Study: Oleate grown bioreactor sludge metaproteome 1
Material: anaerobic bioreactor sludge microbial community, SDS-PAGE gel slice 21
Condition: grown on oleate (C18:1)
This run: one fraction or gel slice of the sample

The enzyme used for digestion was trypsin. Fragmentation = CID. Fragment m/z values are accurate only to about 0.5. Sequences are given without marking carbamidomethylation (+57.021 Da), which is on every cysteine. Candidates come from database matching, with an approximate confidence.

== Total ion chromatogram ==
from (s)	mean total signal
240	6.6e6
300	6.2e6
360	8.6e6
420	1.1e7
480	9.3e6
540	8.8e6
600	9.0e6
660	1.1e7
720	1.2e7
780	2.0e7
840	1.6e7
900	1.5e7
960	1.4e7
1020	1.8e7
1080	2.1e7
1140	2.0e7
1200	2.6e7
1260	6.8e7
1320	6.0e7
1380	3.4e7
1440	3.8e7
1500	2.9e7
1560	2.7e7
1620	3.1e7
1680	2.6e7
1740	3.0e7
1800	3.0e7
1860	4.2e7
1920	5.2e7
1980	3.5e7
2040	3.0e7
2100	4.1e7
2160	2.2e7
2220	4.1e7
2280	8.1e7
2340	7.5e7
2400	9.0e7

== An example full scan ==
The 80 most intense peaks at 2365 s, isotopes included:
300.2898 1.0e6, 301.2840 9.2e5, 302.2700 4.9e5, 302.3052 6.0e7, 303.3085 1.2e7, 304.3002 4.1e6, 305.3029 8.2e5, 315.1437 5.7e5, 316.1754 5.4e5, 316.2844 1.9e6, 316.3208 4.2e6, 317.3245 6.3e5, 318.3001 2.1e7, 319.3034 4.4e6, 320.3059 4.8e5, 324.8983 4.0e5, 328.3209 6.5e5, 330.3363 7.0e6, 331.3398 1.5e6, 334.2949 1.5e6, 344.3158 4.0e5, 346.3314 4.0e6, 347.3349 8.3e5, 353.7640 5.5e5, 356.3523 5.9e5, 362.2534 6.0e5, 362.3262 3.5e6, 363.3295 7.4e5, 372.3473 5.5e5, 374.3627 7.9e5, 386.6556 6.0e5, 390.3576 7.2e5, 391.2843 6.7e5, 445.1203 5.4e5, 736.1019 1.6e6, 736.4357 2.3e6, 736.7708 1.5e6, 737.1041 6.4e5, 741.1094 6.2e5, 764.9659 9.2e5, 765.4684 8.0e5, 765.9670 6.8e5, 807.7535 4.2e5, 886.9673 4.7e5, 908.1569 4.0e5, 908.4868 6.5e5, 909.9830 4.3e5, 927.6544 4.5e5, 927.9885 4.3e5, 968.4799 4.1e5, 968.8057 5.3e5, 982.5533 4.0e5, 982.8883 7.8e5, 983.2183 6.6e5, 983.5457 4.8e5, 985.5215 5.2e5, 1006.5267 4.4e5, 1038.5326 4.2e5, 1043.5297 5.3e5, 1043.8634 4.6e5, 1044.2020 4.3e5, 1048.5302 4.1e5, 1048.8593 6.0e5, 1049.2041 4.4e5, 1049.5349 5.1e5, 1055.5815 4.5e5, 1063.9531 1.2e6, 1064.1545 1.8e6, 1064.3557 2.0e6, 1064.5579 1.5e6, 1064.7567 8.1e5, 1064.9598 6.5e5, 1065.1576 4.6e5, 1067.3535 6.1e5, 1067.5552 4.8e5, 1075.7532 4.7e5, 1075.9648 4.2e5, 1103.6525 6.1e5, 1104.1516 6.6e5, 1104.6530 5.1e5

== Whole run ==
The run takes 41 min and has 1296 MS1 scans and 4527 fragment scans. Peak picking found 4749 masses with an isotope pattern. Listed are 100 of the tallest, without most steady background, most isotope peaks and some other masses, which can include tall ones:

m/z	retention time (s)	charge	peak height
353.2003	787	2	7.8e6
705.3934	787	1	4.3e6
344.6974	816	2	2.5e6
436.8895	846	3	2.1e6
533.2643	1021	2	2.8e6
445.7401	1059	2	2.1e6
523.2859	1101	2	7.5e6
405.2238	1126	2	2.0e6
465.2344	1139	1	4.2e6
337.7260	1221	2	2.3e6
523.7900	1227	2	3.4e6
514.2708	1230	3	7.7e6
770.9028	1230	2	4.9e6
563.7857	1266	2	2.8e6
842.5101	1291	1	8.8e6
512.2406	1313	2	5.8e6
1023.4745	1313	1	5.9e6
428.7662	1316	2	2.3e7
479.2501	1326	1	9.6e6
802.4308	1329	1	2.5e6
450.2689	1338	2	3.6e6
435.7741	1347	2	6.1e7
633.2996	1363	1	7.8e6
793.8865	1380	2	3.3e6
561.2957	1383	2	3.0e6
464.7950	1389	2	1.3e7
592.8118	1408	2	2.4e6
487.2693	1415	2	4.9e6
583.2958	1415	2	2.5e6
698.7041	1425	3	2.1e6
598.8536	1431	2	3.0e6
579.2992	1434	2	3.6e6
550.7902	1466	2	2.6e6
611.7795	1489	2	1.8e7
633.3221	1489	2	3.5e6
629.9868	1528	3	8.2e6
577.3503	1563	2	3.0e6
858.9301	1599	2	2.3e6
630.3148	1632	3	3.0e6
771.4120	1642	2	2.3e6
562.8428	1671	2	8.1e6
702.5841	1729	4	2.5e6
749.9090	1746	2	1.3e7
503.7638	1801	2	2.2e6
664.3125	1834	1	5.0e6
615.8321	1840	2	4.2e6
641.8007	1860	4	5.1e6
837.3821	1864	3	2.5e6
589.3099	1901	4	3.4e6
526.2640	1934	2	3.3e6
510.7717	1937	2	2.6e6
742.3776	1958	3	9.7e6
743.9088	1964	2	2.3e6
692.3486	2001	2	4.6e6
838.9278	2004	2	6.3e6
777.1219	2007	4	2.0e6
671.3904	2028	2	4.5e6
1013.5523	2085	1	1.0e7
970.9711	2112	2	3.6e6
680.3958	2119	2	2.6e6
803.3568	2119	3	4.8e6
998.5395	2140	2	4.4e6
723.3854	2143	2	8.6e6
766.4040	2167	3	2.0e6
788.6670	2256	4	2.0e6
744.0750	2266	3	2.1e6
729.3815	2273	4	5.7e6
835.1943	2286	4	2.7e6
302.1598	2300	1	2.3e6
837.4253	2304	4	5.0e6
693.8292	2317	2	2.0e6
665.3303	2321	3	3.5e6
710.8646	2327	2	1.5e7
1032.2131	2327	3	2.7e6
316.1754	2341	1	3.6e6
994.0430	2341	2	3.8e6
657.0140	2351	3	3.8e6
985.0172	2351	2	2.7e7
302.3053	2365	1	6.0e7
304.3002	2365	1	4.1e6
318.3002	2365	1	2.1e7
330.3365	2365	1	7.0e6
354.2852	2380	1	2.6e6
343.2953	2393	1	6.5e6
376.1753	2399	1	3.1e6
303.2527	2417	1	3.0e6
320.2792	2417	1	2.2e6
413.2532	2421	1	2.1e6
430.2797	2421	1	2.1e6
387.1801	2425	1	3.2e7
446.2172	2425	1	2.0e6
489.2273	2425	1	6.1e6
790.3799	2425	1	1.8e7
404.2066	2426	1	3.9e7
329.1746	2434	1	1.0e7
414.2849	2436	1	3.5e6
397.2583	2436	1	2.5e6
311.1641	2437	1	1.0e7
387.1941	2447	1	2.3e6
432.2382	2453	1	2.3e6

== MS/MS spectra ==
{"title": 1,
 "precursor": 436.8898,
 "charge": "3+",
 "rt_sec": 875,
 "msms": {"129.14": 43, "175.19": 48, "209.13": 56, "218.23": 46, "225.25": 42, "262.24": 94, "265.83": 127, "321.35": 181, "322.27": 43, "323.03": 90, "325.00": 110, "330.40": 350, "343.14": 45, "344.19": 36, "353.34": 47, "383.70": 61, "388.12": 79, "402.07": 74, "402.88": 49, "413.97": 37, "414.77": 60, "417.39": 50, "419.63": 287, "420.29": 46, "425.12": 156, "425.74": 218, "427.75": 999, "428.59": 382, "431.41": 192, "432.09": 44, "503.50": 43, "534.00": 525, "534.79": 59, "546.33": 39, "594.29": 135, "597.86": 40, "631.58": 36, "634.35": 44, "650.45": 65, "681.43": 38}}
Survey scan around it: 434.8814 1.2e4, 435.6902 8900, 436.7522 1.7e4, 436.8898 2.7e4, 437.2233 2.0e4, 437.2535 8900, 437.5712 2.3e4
Candidate: NKYEDEINKR
Chance of being right: 99%
Interpreted peaks: {"y8++": 534.00, "y5++": 330.40, "y5-H2O++": 321.35, "y4++": 265.83, "b5": 650.45, "y3": 417.39, "y1": 175.19, "b2-H2O": 225.25, "y9++": 597.86}

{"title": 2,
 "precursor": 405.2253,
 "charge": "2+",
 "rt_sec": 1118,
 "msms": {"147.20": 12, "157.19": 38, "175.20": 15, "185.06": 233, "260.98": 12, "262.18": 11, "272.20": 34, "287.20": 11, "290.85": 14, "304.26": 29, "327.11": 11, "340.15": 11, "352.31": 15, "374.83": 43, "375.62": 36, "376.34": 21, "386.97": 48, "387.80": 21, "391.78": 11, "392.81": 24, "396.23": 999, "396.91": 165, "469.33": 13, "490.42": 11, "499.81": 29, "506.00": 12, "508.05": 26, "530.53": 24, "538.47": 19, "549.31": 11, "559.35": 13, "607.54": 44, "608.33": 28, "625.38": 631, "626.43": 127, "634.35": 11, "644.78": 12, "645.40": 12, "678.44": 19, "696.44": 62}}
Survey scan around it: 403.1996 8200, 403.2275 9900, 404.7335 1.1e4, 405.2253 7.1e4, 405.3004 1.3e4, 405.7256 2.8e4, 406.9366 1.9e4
Candidate: LASYLDK
Chance of being right: 99%
Interpreted peaks: {"p-H2O++": 396.23, "y5": 625.38, "b2": 185.06, "y5 13C": 626.43, "y6": 696.44, "y5-H2O": 607.54, "a2": 157.19, "b3": 272.20, "b5-H2O": 530.53}

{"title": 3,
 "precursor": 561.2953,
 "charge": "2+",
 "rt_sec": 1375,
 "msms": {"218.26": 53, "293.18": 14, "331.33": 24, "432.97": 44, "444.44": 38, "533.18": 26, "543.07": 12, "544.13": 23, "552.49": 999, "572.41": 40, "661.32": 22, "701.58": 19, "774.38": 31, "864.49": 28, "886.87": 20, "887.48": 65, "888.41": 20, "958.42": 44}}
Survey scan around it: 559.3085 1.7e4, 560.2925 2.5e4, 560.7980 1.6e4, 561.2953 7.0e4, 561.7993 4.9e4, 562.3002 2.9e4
Candidate: QEYEQLIAK
Chance of being right: 99%
Interpreted peaks: {"p-H2O++": 552.49, "b7-NH3": 887.48, "y2": 218.26, "y7++": 432.97, "b8-NH3": 958.42, "y5": 572.41, "y4": 444.44, "b6-NH3": 774.38, "y7": 864.49, "b4-NH3": 533.18, "y3": 331.33, "b5-NH3": 661.32, "b7-NH3 13C": 888.41, "y6": 701.58}

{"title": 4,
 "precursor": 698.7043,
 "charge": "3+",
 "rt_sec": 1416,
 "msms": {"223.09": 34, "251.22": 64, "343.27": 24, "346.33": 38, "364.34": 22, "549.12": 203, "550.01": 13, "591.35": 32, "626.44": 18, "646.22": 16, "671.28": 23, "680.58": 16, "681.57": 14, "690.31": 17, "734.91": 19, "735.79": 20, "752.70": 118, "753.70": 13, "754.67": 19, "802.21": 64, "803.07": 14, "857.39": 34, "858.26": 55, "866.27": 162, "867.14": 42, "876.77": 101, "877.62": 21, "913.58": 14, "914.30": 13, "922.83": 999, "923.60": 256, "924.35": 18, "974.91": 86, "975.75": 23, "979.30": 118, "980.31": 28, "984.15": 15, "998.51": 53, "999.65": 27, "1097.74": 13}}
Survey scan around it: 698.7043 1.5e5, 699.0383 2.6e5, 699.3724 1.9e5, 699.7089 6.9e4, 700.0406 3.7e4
Candidate: HIIQVYEDTGGVRPGEPVK
Chance of being right: 99%
Interpreted peaks: {"y17++": 922.83, "y11++": 549.12, "y16++": 866.27, "y14++": 752.70, "y18++": 979.30, "b16++": 876.77, "b18++": 974.91, "y15++": 802.21, "b2": 251.22, "b8": 998.51, "b3-H2O": 346.33, "a2": 223.09, "b5": 591.35, "b8 13C": 999.65, "y3": 343.27, "b3": 364.34}

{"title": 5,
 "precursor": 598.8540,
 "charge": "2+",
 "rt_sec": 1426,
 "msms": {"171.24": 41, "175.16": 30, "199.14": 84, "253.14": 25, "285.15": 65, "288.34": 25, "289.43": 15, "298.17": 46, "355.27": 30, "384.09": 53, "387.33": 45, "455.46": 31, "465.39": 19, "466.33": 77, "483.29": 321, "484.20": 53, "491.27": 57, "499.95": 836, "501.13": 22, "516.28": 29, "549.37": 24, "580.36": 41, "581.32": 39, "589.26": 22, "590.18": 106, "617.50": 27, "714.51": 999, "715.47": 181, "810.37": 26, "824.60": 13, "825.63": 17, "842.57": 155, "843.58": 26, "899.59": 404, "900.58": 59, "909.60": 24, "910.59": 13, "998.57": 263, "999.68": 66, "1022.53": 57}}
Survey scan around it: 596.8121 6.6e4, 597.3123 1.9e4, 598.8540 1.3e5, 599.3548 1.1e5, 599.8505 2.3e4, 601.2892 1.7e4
Candidate: VVVGQPTEVIR
Chance of being right: 99%
Interpreted peaks: {"y6": 714.51, "y9++": 499.95, "y8": 899.59, "b5": 483.29, "y9": 998.57, "y6 13C": 715.47, "y7": 842.57, "p-H2O++": 590.18, "b2": 199.14, "b5-NH3": 466.33, "y9 13C": 999.68, "y8 13C": 900.58, "b10": 1022.53, "b5 13C": 484.20, "b3": 298.17, "y3": 387.33, "b6": 580.36, "a2": 171.24, "b4": 355.27, "y1": 175.16, "y4": 516.28, "y5": 617.50, "b8": 810.37, "y7 13C": 843.58, "y2": 288.34, "y10++": 549.37, "b9": 909.60, "b5-H2O": 465.39, "b9 13C": 910.59}

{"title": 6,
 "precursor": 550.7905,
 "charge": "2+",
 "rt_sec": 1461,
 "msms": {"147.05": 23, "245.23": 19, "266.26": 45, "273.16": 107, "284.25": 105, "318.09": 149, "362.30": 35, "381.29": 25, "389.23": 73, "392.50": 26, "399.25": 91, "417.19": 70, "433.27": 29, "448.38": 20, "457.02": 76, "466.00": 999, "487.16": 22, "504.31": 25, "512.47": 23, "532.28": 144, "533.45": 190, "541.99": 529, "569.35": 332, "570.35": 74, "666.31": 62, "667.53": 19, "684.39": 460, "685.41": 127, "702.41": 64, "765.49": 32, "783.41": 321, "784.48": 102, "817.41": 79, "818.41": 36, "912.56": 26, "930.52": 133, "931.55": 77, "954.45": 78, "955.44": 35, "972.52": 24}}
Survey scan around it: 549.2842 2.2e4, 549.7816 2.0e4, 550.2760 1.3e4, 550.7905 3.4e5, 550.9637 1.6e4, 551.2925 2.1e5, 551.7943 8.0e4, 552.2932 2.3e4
Candidate: GLFVDGIDHK
Chance of being right: 99%
Interpreted peaks: {"y8++": 466.00, "p-H2O++": 541.99, "y6": 684.39, "y5": 569.35, "y7": 783.41, "b3": 318.09, "b5": 532.28, "y8": 930.52, "y6 13C": 685.41, "y2": 284.25, "y7 13C": 784.48, "y3 or b4-H2O": 399.25, "b8": 817.41, "b9": 954.45, "y8 13C": 931.55, "y5 13C": 570.35, "a4": 389.23, "b4": 417.19, "b7": 702.41, "y6-H2O": 666.31, "y2-H2O": 266.26, "b8 13C": 818.41, "b9 13C": 955.44, "y7-H2O": 765.49, "y8-H2O": 912.56, "y3-H2O": 381.29, "a5": 504.31, "y1": 147.05, "y4": 512.47}

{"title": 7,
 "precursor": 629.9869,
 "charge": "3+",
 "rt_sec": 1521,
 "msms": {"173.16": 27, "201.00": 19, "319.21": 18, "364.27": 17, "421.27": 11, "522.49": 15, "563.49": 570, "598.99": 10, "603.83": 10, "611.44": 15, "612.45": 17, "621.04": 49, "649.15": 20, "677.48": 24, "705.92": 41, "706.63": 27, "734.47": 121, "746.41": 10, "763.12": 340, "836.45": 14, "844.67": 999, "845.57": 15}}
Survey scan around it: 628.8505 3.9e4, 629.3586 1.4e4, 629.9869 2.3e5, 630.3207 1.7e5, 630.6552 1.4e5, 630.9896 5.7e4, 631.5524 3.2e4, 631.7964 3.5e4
Candidate: SIYGGGGPGVFNGNHVVTR
Chance of being right: 99%
Interpreted peaks: {"y17++": 844.67, "y17+++": 563.49, "y16++": 763.12, "y15++": 734.47, "y14++": 705.92, "a2": 173.16, "y13++": 677.48, "y12++": 649.15, "b3": 364.27, "y5": 611.44, "b4": 421.27, "b9": 746.41}

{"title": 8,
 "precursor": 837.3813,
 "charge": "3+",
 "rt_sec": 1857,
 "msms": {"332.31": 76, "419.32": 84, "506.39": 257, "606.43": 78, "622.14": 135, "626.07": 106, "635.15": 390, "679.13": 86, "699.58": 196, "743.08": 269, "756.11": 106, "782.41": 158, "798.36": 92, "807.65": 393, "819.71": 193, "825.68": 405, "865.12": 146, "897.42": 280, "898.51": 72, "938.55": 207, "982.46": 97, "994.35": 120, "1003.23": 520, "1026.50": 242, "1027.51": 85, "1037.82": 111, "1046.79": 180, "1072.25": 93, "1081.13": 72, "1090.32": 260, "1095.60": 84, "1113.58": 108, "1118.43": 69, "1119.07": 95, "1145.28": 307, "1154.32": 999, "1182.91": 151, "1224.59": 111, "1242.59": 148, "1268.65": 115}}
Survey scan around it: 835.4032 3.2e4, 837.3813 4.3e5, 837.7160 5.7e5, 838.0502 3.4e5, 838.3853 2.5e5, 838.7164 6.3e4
Candidate: EIETYHNLLEGGQEDFESSGAGK
Chance of being right: 99%
Interpreted peaks: {"b21++": 1154.32, "b17++": 1003.23, "b14++": 807.65, "y13++ or y7": 635.15, "b21-H2O++": 1145.28, "y9": 897.42, "b13++": 743.08, "b19++": 1090.32, "y6": 506.39, "y10": 1026.50, "y14++": 699.58, "b18++": 1046.79, "y8": 782.41, "b22++ or y22-NH3++": 1182.91, "b10": 1242.59, "b15++": 865.12, "b10++": 622.14, "y13": 1268.65, "b10-H2O": 1224.59, "b9": 1113.58, "y15++": 756.11, "b8-H2O": 982.46, "b14-H2O++": 798.36, "b12++": 679.13, "y10 13C": 1027.51, "y5": 419.32, "b9-H2O": 1095.60, "y12++": 606.43, "y4": 332.31, "y9 13C": 898.51, "b19-H2O++": 1081.13, "b20++": 1118.43}

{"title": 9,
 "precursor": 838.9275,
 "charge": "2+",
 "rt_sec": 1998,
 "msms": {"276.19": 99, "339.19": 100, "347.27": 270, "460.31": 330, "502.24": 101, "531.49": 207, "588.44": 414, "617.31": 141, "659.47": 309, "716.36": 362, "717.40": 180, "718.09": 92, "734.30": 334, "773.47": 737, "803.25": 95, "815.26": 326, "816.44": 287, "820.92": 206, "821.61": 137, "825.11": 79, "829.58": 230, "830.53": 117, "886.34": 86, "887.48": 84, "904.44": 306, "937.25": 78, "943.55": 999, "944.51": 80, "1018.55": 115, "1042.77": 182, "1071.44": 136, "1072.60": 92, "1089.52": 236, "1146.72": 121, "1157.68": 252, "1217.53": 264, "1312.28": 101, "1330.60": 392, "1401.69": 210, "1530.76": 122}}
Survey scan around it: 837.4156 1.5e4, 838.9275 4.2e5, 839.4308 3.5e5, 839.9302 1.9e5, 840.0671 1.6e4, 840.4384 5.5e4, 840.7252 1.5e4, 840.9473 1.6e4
Candidate: ELNYDVVANAGALAEK
Chance of being right: 99%
Interpreted peaks: {"y10": 943.55, "y8": 773.47, "y6": 588.44, "b13": 1330.60, "b6-H2O": 716.36, "b6": 734.30, "y4": 460.31, "y7": 659.47, "b8": 904.44, "y3": 347.27, "b12": 1217.53, "y12": 1157.68, "b10": 1089.52, "b14": 1401.69, "y5": 531.49, "y11": 1042.77, "b5-H2O": 617.31, "b15": 1530.76, "b11": 1146.72, "b9": 1018.55, "b4-H2O": 502.24, "b3-H2O": 339.19, "y2": 276.19, "y14++": 718.09, "y10 13C": 944.51}

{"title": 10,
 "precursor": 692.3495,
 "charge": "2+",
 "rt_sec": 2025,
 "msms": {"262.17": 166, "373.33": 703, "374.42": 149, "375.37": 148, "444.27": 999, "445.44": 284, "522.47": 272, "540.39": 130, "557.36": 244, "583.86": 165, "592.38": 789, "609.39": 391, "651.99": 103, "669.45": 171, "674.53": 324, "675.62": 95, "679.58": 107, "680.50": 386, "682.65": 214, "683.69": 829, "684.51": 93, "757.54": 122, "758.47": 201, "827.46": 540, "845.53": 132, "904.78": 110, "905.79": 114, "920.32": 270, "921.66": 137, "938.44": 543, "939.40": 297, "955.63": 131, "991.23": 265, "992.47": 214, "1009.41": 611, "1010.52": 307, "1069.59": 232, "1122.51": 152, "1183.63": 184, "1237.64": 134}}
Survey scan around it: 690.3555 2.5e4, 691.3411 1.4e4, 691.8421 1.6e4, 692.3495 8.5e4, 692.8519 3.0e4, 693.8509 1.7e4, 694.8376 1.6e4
Candidate: SLNNQFASFIDK
Chance of being right: 99%
Interpreted peaks: {"p-H2O++": 683.69, "y10++ or y5-NH3": 592.38, "b9": 1009.41, "y7": 827.46, "y5": 609.39, "y6": 680.50, "b9 13C": 1010.52, "y4": 522.47, "b5": 557.36, "y9": 1069.59, "b7-NH3": 758.47, "y10": 1183.63, "y2": 262.17, "b10": 1122.51, "b11": 1237.64, "b8-NH3": 845.53, "y8": 955.63, "b5-NH3": 540.39}

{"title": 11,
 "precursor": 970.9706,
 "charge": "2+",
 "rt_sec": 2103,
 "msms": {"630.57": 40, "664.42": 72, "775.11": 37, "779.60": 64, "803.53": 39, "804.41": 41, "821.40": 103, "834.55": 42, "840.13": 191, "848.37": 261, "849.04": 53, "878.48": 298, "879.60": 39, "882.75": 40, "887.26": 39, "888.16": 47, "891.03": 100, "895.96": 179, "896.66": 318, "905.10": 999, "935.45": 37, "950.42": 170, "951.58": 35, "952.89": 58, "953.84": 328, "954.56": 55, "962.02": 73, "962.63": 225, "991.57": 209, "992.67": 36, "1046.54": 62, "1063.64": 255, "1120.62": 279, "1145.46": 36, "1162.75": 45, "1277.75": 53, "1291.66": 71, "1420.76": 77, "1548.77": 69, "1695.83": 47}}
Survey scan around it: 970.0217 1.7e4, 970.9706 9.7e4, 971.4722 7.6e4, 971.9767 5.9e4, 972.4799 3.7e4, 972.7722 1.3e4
Candidate: LGEHNIDVLEGNEQFIN
Chance of being right: 99%
Interpreted peaks: {"b16++": 905.10, "b8": 878.48, "b10": 1120.62, "b15++": 848.37, "y9": 1063.64, "b9": 991.57, "b16-H2O++": 895.96, "y8": 950.42, "y7": 821.40, "b13": 1420.76, "p-H2O++": 962.02, "b6": 664.42, "b12": 1291.66, "b14": 1548.77, "b7": 779.60, "y9-NH3": 1046.54, "y11": 1277.75, "b15": 1695.83, "y10": 1162.75, "y7-NH3": 804.41, "b8 13C": 879.60, "y7-H2O": 803.53, "b9 13C": 992.67, "y8 13C": 951.58}

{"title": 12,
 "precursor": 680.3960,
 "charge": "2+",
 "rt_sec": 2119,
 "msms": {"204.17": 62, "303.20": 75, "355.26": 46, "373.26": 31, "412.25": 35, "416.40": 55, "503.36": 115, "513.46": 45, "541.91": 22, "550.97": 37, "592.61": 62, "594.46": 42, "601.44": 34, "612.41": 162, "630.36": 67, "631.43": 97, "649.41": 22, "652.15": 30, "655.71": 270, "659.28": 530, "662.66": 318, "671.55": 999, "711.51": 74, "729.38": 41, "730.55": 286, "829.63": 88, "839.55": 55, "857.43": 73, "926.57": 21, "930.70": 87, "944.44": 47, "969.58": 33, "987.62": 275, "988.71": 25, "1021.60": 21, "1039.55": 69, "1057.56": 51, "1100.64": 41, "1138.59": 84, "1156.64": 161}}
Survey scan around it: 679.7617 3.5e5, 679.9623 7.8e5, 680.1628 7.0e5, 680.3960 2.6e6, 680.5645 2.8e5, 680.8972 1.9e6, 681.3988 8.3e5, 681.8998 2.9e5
Candidate: TGTIGTVVQSIVGK
Chance of being right: 99%
Interpreted peaks: {"p-H2O++": 671.55, "y7": 730.55, "y10": 987.62, "b7-H2O": 612.41, "b12": 1156.64, "y5": 503.36, "y6": 631.43, "y8": 829.63, "y9": 930.70, "b12-H2O": 1138.59, "y3": 303.20, "b8-H2O": 711.51, "b9": 857.43, "b11-H2O": 1039.55, "b7": 630.36, "y2": 204.17, "y4": 416.40, "b9-H2O": 839.55, "b11": 1057.56, "b10": 944.44, "b4-H2O": 355.26, "b6-H2O": 513.46, "b8": 729.38, "y11": 1100.64, "y11++": 550.97, "b5-H2O": 412.25, "y12++": 601.44, "y10-H2O": 969.58, "b4": 373.26, "y10 13C": 988.71, "b10-H2O": 926.57}

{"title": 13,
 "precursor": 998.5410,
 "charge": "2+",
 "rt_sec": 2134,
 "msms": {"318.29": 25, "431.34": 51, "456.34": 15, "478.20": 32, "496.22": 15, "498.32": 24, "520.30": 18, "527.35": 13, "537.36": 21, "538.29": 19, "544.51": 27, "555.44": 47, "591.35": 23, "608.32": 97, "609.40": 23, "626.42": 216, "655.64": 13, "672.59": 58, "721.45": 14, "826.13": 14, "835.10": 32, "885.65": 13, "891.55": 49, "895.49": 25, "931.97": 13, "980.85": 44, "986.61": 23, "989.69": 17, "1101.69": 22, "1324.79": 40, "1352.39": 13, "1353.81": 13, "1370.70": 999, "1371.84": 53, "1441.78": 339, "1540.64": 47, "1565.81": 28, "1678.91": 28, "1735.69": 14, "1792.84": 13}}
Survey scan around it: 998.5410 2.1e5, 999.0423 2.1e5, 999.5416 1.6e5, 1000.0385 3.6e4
Candidate: TLLQVAPGDDTNVQILGGGK
Chance of being right: 99%
Interpreted peaks: {"y14": 1370.70, "y15": 1441.78, "b6": 626.42, "b6-H2O": 608.32, "y7": 672.59, "y14 13C": 1371.84, "y5": 431.34, "y18++": 891.55, "b5": 555.44, "b13": 1324.79, "y17++": 835.10, "b15": 1565.81, "b16": 1678.91, "y6": 544.51, "b9": 895.49, "y4": 318.29, "y10": 986.61, "y11": 1101.69, "b5-H2O": 537.36, "b4": 456.34, "y9": 885.65}

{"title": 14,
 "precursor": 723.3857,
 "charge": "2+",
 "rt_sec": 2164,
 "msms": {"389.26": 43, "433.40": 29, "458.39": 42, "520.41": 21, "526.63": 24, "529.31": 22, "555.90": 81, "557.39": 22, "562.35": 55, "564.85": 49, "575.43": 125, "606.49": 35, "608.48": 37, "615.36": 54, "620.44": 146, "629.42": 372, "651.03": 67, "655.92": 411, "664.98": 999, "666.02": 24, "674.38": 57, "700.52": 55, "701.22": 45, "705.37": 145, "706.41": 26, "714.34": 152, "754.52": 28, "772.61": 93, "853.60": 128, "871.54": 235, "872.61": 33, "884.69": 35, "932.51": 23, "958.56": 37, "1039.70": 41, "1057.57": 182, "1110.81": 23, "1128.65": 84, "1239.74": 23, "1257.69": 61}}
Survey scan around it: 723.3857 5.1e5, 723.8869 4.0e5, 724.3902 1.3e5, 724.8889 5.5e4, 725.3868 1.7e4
Candidate: EFREPIVSVAEAV
Chance of being right: 99%
Interpreted peaks: {"b12++": 664.98, "b12-H2O++": 655.92, "b11++": 629.42, "b7": 871.54, "b9": 1057.57, "p-H2O++": 714.34, "b11-H2O++": 620.44, "b7-H2O": 853.60, "y6": 575.43, "b6": 772.61, "b10": 1128.65, "b10-H2O++": 555.90, "b11": 1257.69, "y7": 674.38, "b4": 562.35, "y4": 389.26, "b9-H2O": 1039.70, "b8": 958.56, "y9": 884.69, "b7 13C": 872.61, "b3": 433.40, "b6-H2O": 754.52, "b11-H2O": 1239.74, "y6-H2O": 557.39}

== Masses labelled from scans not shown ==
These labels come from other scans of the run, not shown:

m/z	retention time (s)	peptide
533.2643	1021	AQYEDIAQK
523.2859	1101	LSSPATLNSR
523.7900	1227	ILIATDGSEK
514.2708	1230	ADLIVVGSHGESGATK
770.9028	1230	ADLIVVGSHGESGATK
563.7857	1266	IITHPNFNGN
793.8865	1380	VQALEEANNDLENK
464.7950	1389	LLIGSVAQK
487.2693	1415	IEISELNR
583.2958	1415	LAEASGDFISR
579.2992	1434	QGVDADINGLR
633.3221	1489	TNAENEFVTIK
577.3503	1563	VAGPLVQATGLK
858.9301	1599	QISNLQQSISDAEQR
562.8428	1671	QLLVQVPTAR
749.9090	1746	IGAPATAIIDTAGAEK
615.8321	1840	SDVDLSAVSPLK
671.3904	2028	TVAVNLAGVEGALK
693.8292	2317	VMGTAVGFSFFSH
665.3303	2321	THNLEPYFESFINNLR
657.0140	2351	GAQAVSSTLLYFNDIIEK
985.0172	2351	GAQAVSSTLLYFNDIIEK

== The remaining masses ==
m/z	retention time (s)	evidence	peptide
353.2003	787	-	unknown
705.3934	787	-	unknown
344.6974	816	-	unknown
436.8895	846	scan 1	NKYEDEINKR
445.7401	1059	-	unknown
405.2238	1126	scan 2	LASYLDK
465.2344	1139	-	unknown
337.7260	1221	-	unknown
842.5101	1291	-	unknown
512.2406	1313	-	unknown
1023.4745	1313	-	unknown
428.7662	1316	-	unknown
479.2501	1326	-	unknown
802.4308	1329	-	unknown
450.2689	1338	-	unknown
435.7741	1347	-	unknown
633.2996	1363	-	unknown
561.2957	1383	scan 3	QEYEQLIAK
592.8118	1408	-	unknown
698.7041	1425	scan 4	HIIQVYEDTGGVRPGEPVK
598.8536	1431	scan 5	VVVGQPTEVIR
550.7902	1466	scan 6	GLFVDGIDHK
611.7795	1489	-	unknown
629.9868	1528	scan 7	SIYGGGGPGVFNGNHVVTR
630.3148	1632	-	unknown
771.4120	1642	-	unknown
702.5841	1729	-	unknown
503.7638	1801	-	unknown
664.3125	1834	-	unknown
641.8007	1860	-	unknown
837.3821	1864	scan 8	EIETYHNLLEGGQEDFESSGAGK
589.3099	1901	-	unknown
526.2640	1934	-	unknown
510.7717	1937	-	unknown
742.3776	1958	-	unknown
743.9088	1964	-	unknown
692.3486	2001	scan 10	SLNNQFASFIDK
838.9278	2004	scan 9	ELNYDVVANAGALAEK
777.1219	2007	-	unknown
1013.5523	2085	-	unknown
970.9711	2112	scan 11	LGEHNIDVLEGNEQFIN
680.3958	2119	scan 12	TGTIGTVVQSIVGK
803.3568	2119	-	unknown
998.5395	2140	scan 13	TLLQVAPGDDTNVQILGGGK
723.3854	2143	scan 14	EFREPIVSVAEAV
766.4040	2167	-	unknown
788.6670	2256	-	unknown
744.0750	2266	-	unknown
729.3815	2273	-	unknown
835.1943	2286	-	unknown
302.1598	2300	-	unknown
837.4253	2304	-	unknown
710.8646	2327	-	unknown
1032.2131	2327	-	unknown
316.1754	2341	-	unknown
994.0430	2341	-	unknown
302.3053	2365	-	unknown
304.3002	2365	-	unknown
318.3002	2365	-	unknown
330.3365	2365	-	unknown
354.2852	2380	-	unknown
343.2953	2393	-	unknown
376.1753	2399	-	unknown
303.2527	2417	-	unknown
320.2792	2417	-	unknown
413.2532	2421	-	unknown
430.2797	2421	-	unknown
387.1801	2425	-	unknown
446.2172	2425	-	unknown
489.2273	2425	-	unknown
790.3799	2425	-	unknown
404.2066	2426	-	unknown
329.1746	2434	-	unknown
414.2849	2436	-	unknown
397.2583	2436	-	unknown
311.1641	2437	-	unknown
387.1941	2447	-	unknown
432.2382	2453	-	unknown